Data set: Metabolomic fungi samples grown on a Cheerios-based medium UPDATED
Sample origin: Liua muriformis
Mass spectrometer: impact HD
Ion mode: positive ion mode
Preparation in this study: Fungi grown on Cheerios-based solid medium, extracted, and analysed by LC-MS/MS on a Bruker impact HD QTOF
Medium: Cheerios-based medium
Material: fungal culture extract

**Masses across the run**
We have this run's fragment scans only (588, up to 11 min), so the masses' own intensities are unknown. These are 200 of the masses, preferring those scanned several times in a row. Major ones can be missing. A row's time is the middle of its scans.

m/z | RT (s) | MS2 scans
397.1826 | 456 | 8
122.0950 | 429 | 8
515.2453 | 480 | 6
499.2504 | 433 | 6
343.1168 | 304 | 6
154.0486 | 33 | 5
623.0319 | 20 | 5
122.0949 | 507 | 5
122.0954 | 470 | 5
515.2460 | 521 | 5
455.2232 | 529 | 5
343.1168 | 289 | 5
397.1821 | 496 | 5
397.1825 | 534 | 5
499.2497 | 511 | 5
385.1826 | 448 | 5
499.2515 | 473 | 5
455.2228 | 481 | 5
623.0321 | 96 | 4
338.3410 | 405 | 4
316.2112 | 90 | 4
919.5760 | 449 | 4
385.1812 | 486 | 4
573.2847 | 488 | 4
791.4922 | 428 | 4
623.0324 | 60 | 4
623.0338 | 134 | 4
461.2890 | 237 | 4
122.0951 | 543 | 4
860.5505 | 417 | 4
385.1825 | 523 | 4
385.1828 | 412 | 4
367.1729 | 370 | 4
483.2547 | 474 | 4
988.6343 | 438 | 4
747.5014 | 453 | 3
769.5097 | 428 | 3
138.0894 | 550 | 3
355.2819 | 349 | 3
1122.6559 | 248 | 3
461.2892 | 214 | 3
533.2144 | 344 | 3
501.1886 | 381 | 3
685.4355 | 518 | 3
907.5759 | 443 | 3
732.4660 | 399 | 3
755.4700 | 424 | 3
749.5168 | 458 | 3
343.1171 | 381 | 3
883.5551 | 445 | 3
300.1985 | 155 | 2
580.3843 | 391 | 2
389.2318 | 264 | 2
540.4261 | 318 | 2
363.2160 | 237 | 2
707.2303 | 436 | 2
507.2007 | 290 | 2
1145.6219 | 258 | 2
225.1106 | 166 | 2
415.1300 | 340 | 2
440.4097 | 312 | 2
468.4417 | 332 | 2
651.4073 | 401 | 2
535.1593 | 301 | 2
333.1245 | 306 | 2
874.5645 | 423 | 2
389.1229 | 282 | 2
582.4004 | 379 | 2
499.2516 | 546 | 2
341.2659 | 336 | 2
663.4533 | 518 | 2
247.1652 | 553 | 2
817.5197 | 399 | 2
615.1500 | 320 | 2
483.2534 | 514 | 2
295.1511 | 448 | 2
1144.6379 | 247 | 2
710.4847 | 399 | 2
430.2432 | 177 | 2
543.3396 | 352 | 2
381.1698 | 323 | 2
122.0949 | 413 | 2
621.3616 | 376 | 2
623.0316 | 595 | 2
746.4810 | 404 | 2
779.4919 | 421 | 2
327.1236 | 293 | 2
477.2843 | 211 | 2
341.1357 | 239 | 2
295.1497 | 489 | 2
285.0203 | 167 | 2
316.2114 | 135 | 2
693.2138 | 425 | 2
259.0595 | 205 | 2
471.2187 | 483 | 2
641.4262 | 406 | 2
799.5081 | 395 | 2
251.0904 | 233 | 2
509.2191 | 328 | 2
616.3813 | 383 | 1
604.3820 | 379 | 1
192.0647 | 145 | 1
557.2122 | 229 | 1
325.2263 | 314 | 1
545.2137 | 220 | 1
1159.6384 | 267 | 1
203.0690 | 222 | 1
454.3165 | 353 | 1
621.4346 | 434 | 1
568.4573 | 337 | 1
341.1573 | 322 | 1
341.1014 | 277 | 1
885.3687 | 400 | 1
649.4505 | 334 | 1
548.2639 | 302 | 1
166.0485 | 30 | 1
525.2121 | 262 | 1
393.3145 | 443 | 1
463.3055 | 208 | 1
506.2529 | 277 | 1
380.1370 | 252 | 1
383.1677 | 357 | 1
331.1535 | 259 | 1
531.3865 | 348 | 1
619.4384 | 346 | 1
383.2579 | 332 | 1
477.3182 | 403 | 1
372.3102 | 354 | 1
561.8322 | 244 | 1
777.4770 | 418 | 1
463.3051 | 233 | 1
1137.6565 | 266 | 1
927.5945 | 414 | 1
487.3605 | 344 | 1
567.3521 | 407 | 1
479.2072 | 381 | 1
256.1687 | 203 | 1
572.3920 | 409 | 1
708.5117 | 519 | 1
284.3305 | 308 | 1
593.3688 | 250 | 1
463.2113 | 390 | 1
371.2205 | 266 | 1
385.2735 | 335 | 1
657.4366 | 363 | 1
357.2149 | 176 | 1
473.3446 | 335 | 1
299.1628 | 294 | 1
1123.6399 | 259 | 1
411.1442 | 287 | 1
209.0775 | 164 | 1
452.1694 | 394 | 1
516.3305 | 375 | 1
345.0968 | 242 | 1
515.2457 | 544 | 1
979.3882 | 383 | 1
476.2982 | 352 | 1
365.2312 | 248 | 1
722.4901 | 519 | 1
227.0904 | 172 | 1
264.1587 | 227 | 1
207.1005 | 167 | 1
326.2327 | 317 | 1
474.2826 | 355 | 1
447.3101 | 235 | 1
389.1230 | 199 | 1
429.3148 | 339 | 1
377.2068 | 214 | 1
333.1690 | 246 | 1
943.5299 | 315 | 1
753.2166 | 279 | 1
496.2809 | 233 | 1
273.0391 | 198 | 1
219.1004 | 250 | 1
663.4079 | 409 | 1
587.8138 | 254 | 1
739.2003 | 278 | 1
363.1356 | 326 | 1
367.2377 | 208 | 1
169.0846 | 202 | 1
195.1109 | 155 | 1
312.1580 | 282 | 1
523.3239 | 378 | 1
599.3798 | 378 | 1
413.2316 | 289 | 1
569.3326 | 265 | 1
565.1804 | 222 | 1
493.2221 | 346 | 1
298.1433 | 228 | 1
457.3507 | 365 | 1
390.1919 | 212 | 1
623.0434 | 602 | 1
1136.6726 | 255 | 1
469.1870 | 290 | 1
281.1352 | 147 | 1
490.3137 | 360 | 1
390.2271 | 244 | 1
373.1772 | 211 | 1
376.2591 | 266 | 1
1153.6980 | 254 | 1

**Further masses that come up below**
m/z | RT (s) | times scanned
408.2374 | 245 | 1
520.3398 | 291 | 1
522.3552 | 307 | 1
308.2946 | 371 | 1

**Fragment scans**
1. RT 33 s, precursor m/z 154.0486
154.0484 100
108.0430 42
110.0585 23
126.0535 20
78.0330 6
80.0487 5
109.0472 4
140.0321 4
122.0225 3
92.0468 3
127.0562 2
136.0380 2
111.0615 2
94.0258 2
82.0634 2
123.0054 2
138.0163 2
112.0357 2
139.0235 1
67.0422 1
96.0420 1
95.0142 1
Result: C7H8NO3+; most likely C7H7NO3 as [M+H]+. No structure assigned. Confidence 0.99. Class: Pyridines and derivatives.
Assigned peaks: 78.0330 = C5H4N+ (C2H4O3 lost); 80.0487 = C5H6N+ (C2H2O3 lost); 82.0634 = C5H8N+ (C2O3 lost); 108.0430 = C6H6NO+ (CH2O2 lost); 110.0585 = C6H8NO+ (CO2 lost); 122.0225 = C6H4NO2+ (CH4O lost); 126.0535 = C6H8NO2+ (CO lost); 136.0380 = C7H6NO2+ (H2O lost); 140.0321 = C6H6NO3+ (CH2 lost); 154.0484 = precursor
Structure candidates for C7H7NO3 [M+H]+, most likely first: 1-Methyl-6-oxo-1,6-dihydropyridine-3-carboxylic acid, Cn1cc(C(=O)O)ccc1=O, p=19%; other, p=81%

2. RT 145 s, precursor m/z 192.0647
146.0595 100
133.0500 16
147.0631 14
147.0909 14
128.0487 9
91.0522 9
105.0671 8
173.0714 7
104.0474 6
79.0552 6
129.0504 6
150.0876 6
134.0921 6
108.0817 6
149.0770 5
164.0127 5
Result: [M+H]+ of C10H9NO3, probably (2-oxo-2,3-dihydro-1H-indol-3-yl)acetic acid, O=C(O)CC1C(O)=Nc2ccccc21. Confidence 0.79. Class: Indoles and derivatives. A better scan would help confirm this.
Assigned peaks: 128.0487 = C9H6N+ (CH2O2 + H2O lost); 133.0500 = C8H7NO+•; 146.0595 = C9H8NO+ (CH2O2 lost)
Structure candidates for C10H9NO3 [M+H]+, most likely first: (2-oxo-2,3-dihydro-1H-indol-3-yl)acetic acid, O=C(O)CC1C(O)=Nc2ccccc21, p=79%; other, p=21%

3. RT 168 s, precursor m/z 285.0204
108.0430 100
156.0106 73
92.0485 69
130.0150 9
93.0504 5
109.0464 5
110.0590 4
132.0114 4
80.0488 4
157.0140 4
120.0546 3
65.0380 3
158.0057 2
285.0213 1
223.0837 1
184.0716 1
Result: Sulfachloropyridazine, C10H9ClN4O2S, [M+H]+, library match (level 2). SMILES Nc1ccc(S(=O)(=O)Nc2ccc(Cl)nn2)cc1. Class: Benzene and substituted derivatives.
Assigned peaks: 65.0380 = C5H5+; 80.0488 = C5H6N+; 92.0485 = C6H6N+ (*c1ccc(N)cc1); 108.0430 = C6H6NO+; 110.0590 = C6H8NO+; 120.0546 = C6H6N3+; 130.0150 = C4H5ClN3+ (*Nc1ccc(Cl)nn1); 156.0106 = C6H6NO2S+ (*S(=O)(=O)c1ccc(N)cc1); 285.0213 = precursor

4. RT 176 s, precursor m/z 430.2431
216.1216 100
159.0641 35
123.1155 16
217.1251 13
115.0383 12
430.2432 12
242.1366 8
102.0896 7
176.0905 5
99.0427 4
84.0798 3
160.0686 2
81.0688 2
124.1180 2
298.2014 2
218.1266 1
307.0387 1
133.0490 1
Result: [M+H]+ of C21H35NO8, probably COC(=O)CCC(=O)OCCN1C(C)(C)CC(OC(=O)CCC(=O)OC)CC1(C)C. Confidence 0.78.
Assigned peaks: 102.0896 = C5H12NO+; 115.0383 = C5H7O3+ (*C(=O)CCC(=O)OC); 123.1155 = C9H15+; 159.0641 = C7H11O4+ (*CCOC(=O)CCC(=O)OC); 176.0905 = C7H14NO4+; 216.1216 = C10H18NO4+; 242.1366 = C12H20NO4+; 430.2432 = precursor
Structure candidates for C21H35NO8 [M+H]+, most likely first: COC(=O)CCC(=O)OCCN1C(C)(C)CC(OC(=O)CCC(=O)OC)CC1(C)C, p=78%; other, p=22%

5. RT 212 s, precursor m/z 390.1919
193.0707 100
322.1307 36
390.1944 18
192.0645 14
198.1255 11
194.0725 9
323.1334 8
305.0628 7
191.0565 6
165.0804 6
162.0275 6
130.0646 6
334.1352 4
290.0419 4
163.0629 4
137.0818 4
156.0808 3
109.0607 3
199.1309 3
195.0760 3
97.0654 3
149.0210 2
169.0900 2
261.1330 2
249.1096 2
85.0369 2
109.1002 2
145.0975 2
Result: Level 2: Roquefortine C | C22H23N5O2 | [M+H]+ | C1(=O)C(=Cc2cnc[nH]2)N=C(O)C2CC3(C(C)(C)C=C)c4ccccc4NC3N12.
Assigned peaks: 130.0646 = C9H8N+; 162.0275 = C7H4N3O2+; 193.0707 = C8H9N4O2+; 198.1255 = C14H16N+; 261.1330 = C13H17N4O2+

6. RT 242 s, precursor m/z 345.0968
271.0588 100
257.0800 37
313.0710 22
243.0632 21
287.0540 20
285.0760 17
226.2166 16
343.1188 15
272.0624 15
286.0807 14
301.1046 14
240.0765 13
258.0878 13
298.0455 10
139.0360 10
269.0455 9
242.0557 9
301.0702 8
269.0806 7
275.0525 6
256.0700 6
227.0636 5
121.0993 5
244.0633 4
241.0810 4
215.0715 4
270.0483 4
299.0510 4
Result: [M+H]+ of C18H16O7, probably Trypacidin, COC(=O)C1=CC(=O)C=C(OC)C12Oc1cc(C)cc(OC)c1C2=O. A better scan would help confirm this. Confidence 0.71.
Assigned peaks: 240.0765 = C15H12O3+•; 243.0632 = C14H11O4+; 271.0588 = C15H11O5+ (C3H6O2 lost); 275.0525 = C14H11O6+ (C4H6O lost); 286.0807 = C16H14O5+•; 298.0455 = C16H10O6+•; 301.1046 = C17H17O5+ (CO2 lost)
Structure candidates for C18H16O7 [M+H]+, most likely first: Trypacidin, COC(=O)C1=CC(=O)C=C(OC)C12Oc1cc(C)cc(OC)c1C2=O, p=71%; other, p=29%

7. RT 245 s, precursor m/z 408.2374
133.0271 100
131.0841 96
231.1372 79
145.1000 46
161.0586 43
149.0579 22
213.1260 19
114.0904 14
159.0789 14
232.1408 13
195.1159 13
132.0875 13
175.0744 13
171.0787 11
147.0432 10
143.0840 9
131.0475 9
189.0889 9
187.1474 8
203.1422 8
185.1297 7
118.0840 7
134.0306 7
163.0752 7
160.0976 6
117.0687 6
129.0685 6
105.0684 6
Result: Neutral formula C22H33NO6 ([M+H]+); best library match Berkedrimane B, SMILES CC(=O)NC(C(=O)OC1CCC(C)(C)C2CC=C3C(=O)OCC3(O)C12C)C(C)C. Compound class: Organoheterocyclic compounds / Naphthofurans.
Assigned peaks: 105.0684 = C8H9+; 114.0904 = C6H12NO+ (*C(NC(C)=O)C(C)C); 117.0687 = C9H9+; 129.0685 = C10H9+; 131.0475 = C9H7O+; 131.0841 = C10H11+; 133.0271 = C8H5O2+; 143.0840 = C11H11+; 145.1000 = C11H13+; 147.0432 = C9H7O2+; 149.0579 = C9H9O2+; 159.0789 = C11H11O+; 161.0586 = C10H9O2+; 171.0787 = C12H11O+; 175.0744 = C11H11O2+; 187.1474 = C14H19+; 189.0889 = C12H13O2+; 195.1159 = C15H15+; 213.1260 = C15H17O+

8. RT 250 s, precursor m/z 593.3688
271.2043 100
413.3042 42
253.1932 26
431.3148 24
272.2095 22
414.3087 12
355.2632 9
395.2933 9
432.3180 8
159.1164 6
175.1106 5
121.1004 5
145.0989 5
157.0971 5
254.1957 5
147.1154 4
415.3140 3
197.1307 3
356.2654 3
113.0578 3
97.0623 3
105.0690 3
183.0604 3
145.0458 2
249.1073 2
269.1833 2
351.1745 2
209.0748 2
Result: [M+H]+ of C33H52O9; a weak lead is CC1C2C(CC3C4CC=C5CC(O)CCC5(C)C4CCC32C)OC12CCC(C)(COC1OC(CO)C(O)C(O)C1O)O2 or something close to it. Confidence 0.50. Class: Steroids and steroid derivatives.
Assigned peaks: 121.1004 = C9H13+; 145.0989 = C11H13+; 175.1106 = C12H15O+; 253.1932 = C19H25+; 271.2043 = C19H27O+

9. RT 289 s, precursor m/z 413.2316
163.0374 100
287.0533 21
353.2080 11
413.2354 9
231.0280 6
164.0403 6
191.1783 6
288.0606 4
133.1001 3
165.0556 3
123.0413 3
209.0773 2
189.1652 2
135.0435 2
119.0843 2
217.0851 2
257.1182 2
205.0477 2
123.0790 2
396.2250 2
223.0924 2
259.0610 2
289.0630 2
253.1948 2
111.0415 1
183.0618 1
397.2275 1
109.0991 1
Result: [M+H-H2O]+ of C25H34O6; a weak lead is Stachybotrysin B, CC(=O)OC1CCC2(C)C(CCC(C)C23Cc2c(O)cc(CO)c(C=O)c2O3)C1(C)C or something close to it. Confidence 0.58.
Assigned peaks: 163.0374 = C9H7O3+; 191.1783 = C14H23+; 353.2080 = C23H29O3+ (C2H4O2 lost)
Structure candidates for C25H34O6 [M+H-H2O]+, most likely first: Stachybotrysin B, CC(=O)OC1CCC2(C)C(CCC(C)C23Cc2c(O)cc(CO)c(C=O)c2O3)C1(C)C, p=6%; Myrothecisin C, CC(=O)OC1CC=C2C(CCC(C)C2(C)Cc2c(O)cc(CO)c(C=O)c2O)C1(C)C, p=5%; other, p=89%

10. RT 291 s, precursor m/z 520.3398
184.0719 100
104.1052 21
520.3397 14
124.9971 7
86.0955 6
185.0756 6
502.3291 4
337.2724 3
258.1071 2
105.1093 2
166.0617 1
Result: LPC 18:2, C26H50NO7P, [M+H]+; lysophosphatidylcholine by its class-specific fragments.
Assigned peaks: 86.0955 = C5H12N+; 104.1052 = C5H14NO+; 184.0719 = C5H15NO4P+; 520.3397 = precursor

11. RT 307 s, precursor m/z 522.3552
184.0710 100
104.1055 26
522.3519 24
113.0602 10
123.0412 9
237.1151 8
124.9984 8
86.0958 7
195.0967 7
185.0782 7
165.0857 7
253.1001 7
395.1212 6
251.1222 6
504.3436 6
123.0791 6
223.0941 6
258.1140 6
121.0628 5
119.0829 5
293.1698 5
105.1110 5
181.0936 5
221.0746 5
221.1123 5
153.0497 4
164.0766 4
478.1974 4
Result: Fragments are those of a lysophosphatidylcholine. Mass fits LPC 18:1, C26H52NO7P, as [M+H]+.
Assigned peaks: 86.0958 = C5H12N+; 104.1055 = C5H14NO+; 121.0628 = C8H9O+; 123.0791 = C8H11O+; 124.9984 = C2H6O4P+; 184.0710 = C5H15NO4P+; 185.0782 = C9H13O4+; 223.0941 = C12H15O4+; 522.3519 = precursor

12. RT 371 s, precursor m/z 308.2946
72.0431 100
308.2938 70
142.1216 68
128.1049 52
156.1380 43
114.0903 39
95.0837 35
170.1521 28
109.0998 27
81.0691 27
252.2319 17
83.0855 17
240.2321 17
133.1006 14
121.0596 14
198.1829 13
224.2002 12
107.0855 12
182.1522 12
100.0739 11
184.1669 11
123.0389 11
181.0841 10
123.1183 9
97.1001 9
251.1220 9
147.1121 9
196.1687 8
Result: Tentatively the lipid FA 18:2 amide of dimethylamine (C20H37NO, [M+H]+). Confidence 0.58.
Assigned peaks: 72.0431 = C3H6NO+; 81.0691 = C6H9+; 83.0855 = C6H11+; 95.0837 = C7H11+; 97.1001 = C7H13+; 100.0739 = C5H10NO+; 107.0855 = C8H11+; 109.0998 = C8H13+; 114.0903 = C6H12NO+; 128.1049 = C7H14NO+; 133.1006 = C10H13+; 142.1216 = C8H16NO+; 170.1521 = C10H20NO+; 182.1522 = C11H20NO+; 196.1687 = C12H22NO+; 198.1829 = C12H24NO+; 308.2938 = precursor

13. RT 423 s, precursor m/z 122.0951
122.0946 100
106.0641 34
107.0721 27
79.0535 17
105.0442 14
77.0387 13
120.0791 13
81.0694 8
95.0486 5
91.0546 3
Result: C8H12N+; most likely C8H11N as [M+H]+. No structure assigned. Confidence 0.89.
Assigned peaks: 77.0387 = C6H5+ (C2H7N lost); 79.0535 = C6H7+ (C2H5N lost); 81.0694 = C6H9+ (C2H3N lost); 106.0641 = C7H8N+ (CH4 lost); 107.0721 = C7H9N+•; 122.0946 = precursor
Structure candidates for C8H11N [M+H]+, most likely first: 2,4,6-Trimethylpyridine, Cc1cc(C)nc(C)c1, p=21%; 3,5-Xylidine, Cc1cc(C)cc(N)c1, p=4%; 2,3-Xylidine, Cc1cccc(N)c1C, p=3%; 2,4-Dimethylaniline, Cc1ccc(N)c(C)c1, p=3%; other, p=69%

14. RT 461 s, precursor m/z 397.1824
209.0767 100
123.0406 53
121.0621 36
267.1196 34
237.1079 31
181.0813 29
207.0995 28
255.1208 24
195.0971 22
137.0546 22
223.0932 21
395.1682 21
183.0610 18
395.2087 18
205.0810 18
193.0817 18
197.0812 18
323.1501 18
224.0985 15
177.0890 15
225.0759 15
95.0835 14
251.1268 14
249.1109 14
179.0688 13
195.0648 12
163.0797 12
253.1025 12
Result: C18H30NaO8+; most likely C18H30O8 as [M+Na]+. No structure assigned. A better scan would help confirm this. Confidence 0.84.
Assigned peaks: 121.0621 = C6H10NaO+; 177.0890 = C11H13O2+; 179.0688 = C10H11O3+; 181.0813 = C8H14NaO3+; 183.0610 = C7H12NaO4+; 193.0817 = C9H14NaO3+; 195.0971 = C9H16NaO3+; 205.0810 = C10H14NaO3+; 207.0995 = C12H15O3+; 209.0767 = C9H14NaO4+; 237.1079 = C11H18NaO4+; 253.1025 = C11H18NaO5+; 255.1208 = C13H19O5+; 267.1196 = C14H19O5+

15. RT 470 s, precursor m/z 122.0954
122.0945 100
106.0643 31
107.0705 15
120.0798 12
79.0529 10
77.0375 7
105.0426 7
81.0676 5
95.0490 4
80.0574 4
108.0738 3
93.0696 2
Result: C8H12N+; most likely C8H11N as [M+H]+. No structure assigned.

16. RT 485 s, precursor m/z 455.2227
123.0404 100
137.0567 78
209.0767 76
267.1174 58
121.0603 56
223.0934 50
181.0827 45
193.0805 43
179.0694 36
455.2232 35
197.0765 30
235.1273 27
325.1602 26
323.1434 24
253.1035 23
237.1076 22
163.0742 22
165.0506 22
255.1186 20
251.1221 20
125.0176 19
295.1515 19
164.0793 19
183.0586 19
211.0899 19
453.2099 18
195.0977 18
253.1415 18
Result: C21H36NaO9+; most likely C21H36O9 as [M+Na]+. No structure assigned. Confidence 0.88.
Assigned peaks: 121.0603 = C6H10NaO+; 137.0567 = C6H10NaO2+; 163.0742 = C10H11O2+; 165.0506 = C7H10NaO3+; 179.0694 = C10H11O3+; 181.0827 = C8H14NaO3+; 195.0977 = C9H16NaO3+; 197.0765 = C8H14NaO4+; 209.0767 = C9H14NaO4+; 223.0934 = C12H15O4+; 235.1273 = C12H20NaO3+; 237.1076 = C11H18NaO4+; 251.1221 = C12H20NaO4+; 253.1415 = C14H21O4+; 255.1186 = C11H20NaO5+; 267.1174 = C12H20NaO5+; 295.1515 = C16H23O5+; 323.1434 = C15H24NaO6+; 455.2232 = precursor

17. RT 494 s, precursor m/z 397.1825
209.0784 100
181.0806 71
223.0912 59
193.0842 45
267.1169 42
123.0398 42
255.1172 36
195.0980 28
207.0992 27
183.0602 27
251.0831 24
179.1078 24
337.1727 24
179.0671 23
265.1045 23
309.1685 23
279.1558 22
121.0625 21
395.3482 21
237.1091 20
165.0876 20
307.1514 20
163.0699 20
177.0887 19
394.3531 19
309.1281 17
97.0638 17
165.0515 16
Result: C18H30NaO8+; most likely C18H30O8 as [M+Na]+. No structure assigned. A better scan would help confirm this. Confidence 0.84.
Assigned peaks: 97.0638 = C6H9O+; 165.0515 = C7H10NaO3+; 165.0876 = C8H14NaO2+; 177.0887 = C11H13O2+; 179.0671 = C8H12NaO3+; 183.0602 = C7H12NaO4+; 193.0842 = C11H13O3+; 195.0980 = C9H16NaO3+; 207.0992 = C12H15O3+; 209.0784 = C11H13O4+; 223.0912 = C10H16NaO4+; 237.1091 = C13H17O4+; 255.1172 = C11H20NaO5+; 267.1169 = C12H20NaO5+; 279.1558 = C16H23O4+; 307.1514 = C17H23O5+; 309.1281 = C14H22NaO6+ (C4H8O2 lost)

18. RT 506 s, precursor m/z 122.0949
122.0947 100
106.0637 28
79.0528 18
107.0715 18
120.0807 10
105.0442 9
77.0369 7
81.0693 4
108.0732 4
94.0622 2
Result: C8H12N+; most likely C8H11N as [M+H]+. No structure assigned. Confidence 0.89.
Assigned peaks: 79.0528 = C6H7+ (C2H5N lost); 81.0693 = C6H9+ (C2H3N lost); 106.0637 = C7H8N+ (CH4 lost); 107.0715 = C7H9N+•; 122.0947 = precursor
Structure candidates for C8H11N [M+H]+, most likely first: 2,4,6-Trimethylpyridine, Cc1cc(C)nc(C)c1, p=21%; 3,5-Xylidine, Cc1cc(C)cc(N)c1, p=4%; 2,3-Xylidine, Cc1cccc(N)c1C, p=3%; 2,4-Dimethylaniline, Cc1ccc(N)c(C)c1, p=3%; other, p=69%

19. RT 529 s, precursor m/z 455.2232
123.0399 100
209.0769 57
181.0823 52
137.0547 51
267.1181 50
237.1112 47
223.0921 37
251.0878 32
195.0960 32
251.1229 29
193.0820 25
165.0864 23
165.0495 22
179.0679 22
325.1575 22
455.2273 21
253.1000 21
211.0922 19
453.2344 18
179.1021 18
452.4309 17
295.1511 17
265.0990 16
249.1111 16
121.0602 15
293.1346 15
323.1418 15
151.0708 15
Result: C21H36NaO9+; most likely C21H36O9 as [M+Na]+. No structure assigned. Confidence 0.90.
Assigned peaks: 151.0708 = C7H12NaO2+; 165.0864 = C8H14NaO2+; 179.0679 = C10H11O3+; 179.1021 = C9H16NaO2+; 181.0823 = C8H14NaO3+; 193.0820 = C9H14NaO3+; 209.0769 = C9H14NaO4+; 211.0922 = C9H16NaO4+; 223.0921 = C10H16NaO4+; 251.0878 = C11H16NaO5+; 251.1229 = C12H20NaO4+; 267.1181 = C12H20NaO5+; 293.1346 = C14H22NaO5+; 295.1511 = C16H23O5+; 325.1575 = C15H26NaO6+

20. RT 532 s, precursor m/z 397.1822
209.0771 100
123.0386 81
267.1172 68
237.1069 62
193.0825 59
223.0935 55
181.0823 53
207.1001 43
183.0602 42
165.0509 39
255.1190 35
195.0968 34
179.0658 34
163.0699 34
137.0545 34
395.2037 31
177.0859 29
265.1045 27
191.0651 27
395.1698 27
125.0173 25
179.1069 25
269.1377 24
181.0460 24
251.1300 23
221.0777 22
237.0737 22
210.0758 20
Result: C18H30NaO8+; most likely C18H30O8 as [M+Na]+. No structure assigned. A better scan would help confirm this. Confidence 0.84.
Assigned peaks: 165.0509 = C7H10NaO3+; 179.0658 = C8H12NaO3+; 181.0460 = C7H10NaO4+; 181.0823 = C8H14NaO3+; 183.0602 = C7H12NaO4+; 191.0651 = C9H12NaO3+; 193.0825 = C9H14NaO3+; 195.0968 = C9H16NaO3+; 207.1001 = C12H15O3+; 209.0771 = C9H14NaO4+; 223.0935 = C12H15O4+; 237.1069 = C11H18NaO4+; 255.1190 = C11H20NaO5+; 267.1172 = C12H20NaO5+

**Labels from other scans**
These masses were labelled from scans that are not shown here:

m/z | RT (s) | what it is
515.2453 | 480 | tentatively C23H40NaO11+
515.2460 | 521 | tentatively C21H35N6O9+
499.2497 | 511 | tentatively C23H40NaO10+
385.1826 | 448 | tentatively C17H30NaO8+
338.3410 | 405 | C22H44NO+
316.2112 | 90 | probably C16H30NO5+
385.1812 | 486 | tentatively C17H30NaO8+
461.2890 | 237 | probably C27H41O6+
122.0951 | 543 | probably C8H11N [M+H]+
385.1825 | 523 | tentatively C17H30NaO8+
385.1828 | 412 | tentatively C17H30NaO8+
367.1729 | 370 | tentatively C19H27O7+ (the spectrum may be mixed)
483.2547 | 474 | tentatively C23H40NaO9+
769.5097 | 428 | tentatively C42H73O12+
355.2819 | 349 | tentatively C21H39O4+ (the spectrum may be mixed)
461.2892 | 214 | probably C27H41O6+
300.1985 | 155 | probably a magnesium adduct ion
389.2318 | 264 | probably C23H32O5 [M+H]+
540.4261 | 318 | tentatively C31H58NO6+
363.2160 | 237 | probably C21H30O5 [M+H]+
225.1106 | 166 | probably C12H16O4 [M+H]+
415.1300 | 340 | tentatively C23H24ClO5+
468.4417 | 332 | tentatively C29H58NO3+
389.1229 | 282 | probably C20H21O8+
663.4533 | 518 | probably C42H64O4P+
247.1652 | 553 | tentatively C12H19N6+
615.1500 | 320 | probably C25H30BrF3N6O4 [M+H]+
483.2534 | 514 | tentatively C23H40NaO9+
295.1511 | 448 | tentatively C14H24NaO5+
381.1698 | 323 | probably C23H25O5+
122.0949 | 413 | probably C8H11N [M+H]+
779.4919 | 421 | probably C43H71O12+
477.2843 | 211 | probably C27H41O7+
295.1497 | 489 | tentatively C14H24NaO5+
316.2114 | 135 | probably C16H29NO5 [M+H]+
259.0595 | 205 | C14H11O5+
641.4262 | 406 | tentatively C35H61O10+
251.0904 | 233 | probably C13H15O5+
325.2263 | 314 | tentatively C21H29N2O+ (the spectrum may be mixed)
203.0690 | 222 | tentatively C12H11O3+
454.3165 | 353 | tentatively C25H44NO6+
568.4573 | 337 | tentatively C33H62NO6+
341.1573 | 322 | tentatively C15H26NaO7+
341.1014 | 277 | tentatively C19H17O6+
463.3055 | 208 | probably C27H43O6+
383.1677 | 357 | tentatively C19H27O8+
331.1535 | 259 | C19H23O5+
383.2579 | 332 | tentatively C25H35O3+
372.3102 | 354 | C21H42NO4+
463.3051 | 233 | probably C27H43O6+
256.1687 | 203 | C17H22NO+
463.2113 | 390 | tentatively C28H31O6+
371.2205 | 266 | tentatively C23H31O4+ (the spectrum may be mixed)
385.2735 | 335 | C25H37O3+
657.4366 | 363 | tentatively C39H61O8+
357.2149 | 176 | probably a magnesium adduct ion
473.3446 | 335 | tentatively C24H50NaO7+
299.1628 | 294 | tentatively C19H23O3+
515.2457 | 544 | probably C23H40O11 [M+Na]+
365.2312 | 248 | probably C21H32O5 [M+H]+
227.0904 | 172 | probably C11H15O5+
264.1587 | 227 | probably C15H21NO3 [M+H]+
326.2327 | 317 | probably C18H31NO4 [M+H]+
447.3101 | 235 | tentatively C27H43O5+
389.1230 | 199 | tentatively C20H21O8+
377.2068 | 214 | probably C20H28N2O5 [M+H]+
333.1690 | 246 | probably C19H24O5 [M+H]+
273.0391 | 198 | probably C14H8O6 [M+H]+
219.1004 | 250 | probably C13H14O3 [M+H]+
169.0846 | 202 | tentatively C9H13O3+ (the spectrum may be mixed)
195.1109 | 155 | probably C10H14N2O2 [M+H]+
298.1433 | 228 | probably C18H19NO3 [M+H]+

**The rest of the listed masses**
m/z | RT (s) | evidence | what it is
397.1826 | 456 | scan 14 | probably C18H30O8 [M+Na]+
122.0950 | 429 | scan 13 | probably C8H11N [M+H]+
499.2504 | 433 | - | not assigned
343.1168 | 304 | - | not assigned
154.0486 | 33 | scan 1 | probably C7H7NO3 [M+H]+
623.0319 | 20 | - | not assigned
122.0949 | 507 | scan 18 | probably C8H11N [M+H]+
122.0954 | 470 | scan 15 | probably C8H11N [M+H]+
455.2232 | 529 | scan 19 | probably C21H36O9 [M+Na]+
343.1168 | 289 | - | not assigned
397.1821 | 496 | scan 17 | probably C18H30O8 [M+Na]+
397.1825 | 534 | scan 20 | probably C18H30O8 [M+Na]+
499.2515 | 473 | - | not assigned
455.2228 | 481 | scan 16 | probably C21H36O9 [M+Na]+
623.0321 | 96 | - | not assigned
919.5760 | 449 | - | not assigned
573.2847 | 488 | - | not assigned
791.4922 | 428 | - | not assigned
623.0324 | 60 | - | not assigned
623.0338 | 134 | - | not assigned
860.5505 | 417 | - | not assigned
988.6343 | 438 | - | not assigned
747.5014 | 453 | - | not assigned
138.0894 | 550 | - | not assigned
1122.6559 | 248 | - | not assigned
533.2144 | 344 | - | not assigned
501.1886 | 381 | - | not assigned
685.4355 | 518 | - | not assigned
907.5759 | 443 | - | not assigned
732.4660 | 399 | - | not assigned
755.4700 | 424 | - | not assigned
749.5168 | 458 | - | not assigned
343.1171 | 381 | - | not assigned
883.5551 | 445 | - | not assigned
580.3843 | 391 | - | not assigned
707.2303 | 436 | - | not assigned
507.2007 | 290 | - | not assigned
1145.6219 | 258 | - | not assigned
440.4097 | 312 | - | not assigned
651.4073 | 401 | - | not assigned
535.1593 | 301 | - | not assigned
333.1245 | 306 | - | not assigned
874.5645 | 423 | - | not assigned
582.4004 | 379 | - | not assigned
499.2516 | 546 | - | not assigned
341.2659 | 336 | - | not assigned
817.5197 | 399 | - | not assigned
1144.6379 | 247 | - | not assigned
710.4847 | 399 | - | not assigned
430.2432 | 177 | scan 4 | likely COC(=O)CCC(=O)OCCN1C(C)(C)CC(OC(=O)CCC(=O)OC)CC1(C)C, C21H35NO8 [M+H]+, usually a lab contaminant
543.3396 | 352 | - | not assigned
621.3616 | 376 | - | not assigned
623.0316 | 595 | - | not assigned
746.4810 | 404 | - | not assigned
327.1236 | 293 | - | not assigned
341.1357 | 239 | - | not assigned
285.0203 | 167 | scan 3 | putatively Sulfachloropyridazine, C10H9ClN4O2S [M+H]+, often an added standard
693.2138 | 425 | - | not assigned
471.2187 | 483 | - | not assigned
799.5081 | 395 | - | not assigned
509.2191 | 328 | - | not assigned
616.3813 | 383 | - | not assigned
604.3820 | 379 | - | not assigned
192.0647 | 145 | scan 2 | likely (2-oxo-2,3-dihydro-1H-indol-3-yl)acetic acid, C10H9NO3 [M+H]+
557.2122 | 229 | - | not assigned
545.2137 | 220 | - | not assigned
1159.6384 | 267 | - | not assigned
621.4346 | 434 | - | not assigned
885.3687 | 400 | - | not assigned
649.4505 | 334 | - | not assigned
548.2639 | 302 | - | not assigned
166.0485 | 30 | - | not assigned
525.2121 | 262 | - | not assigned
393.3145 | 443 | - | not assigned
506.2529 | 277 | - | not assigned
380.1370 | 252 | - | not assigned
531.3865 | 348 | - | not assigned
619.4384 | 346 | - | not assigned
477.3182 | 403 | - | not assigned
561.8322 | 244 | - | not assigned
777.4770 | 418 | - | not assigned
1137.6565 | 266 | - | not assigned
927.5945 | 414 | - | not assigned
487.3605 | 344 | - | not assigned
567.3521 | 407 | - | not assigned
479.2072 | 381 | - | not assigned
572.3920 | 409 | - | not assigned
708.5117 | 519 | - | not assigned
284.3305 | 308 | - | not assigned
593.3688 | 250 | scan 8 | tentatively CC1C2C(CC3C4CC=C5CC(O)CCC5(C)C4CCC32C)OC12CCC(C)(COC1OC(CO)C(O)C(O)C1O)O2 or an isomer, C33H52O9 [M+H]+
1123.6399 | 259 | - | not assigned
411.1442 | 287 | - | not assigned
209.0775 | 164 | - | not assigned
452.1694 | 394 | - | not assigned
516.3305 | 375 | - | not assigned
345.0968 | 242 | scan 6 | likely Trypacidin, C18H16O7 [M+H]+
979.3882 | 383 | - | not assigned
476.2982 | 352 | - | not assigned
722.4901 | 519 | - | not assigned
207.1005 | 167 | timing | probably [M+H-H2O]+ of the molecule that gives 225.1106 (C12H16O4)
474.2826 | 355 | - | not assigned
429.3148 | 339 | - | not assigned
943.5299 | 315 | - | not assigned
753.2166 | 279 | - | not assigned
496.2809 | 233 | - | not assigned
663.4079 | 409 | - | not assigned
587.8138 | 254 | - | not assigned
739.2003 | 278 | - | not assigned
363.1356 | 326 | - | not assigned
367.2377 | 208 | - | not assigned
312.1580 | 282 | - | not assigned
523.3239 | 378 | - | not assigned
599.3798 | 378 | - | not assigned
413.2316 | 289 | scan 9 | tentatively Stachybotrysin B or an isomer, C25H34O6 [M+H-H2O]+
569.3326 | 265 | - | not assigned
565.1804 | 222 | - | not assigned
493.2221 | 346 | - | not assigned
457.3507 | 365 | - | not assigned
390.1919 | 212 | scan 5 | putatively Roquefortine C, C22H23N5O2 [M+H]+
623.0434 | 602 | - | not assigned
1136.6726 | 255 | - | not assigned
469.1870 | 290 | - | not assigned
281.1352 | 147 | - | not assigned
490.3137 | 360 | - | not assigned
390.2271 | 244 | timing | probably [M+H-H2O]+ of the molecule that gives 408.2374 (putatively Berkedrimane B)
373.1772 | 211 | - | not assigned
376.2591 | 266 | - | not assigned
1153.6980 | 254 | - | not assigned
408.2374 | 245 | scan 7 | putatively Berkedrimane B, C22H33NO6 [M+H]+
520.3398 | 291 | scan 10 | LPC 18:2, C26H50NO7P [M+H]+
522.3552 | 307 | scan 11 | LPC 18:1, C26H52NO7P [M+H]+
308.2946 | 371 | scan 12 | tentatively FA 18:2 amide of dimethylamine, C20H37NO [M+H]+

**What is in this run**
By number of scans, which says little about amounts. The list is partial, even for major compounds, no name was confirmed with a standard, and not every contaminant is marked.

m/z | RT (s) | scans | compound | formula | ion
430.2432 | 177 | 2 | likely COC(=O)CCC(=O)OCCN1C(C)(C)CC(OC(=O)CCC(=O)OC)CC1(C)C, usually a lab contaminant | C21H35NO8 | [M+H]+
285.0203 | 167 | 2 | putatively Sulfachloropyridazine, often an added standard | C10H9ClN4O2S | [M+H]+
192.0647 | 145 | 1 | likely (2-oxo-2,3-dihydro-1H-indol-3-yl)acetic acid | C10H9NO3 | [M+H]+
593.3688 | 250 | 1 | tentatively CC1C2C(CC3C4CC=C5CC(O)CCC5(C)C4CCC32C)OC12CCC(C)(COC1OC(CO)C(O)C(O)C1O)O2 or an isomer | C33H52O9 | [M+H]+
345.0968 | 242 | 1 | likely Trypacidin | C18H16O7 | [M+H]+
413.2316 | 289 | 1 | tentatively Stachybotrysin B or an isomer | C25H34O6 | [M+H-H2O]+
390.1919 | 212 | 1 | putatively Roquefortine C | C22H23N5O2 | [M+H]+
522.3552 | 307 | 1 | LPC 18:1 | C26H52NO7P | [M+H]+
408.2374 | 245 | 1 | putatively Berkedrimane B | C22H33NO6 | [M+H]+
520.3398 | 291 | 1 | LPC 18:2 | C26H50NO7P | [M+H]+
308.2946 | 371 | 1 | tentatively FA 18:2 amide of dimethylamine | C20H37NO | [M+H]+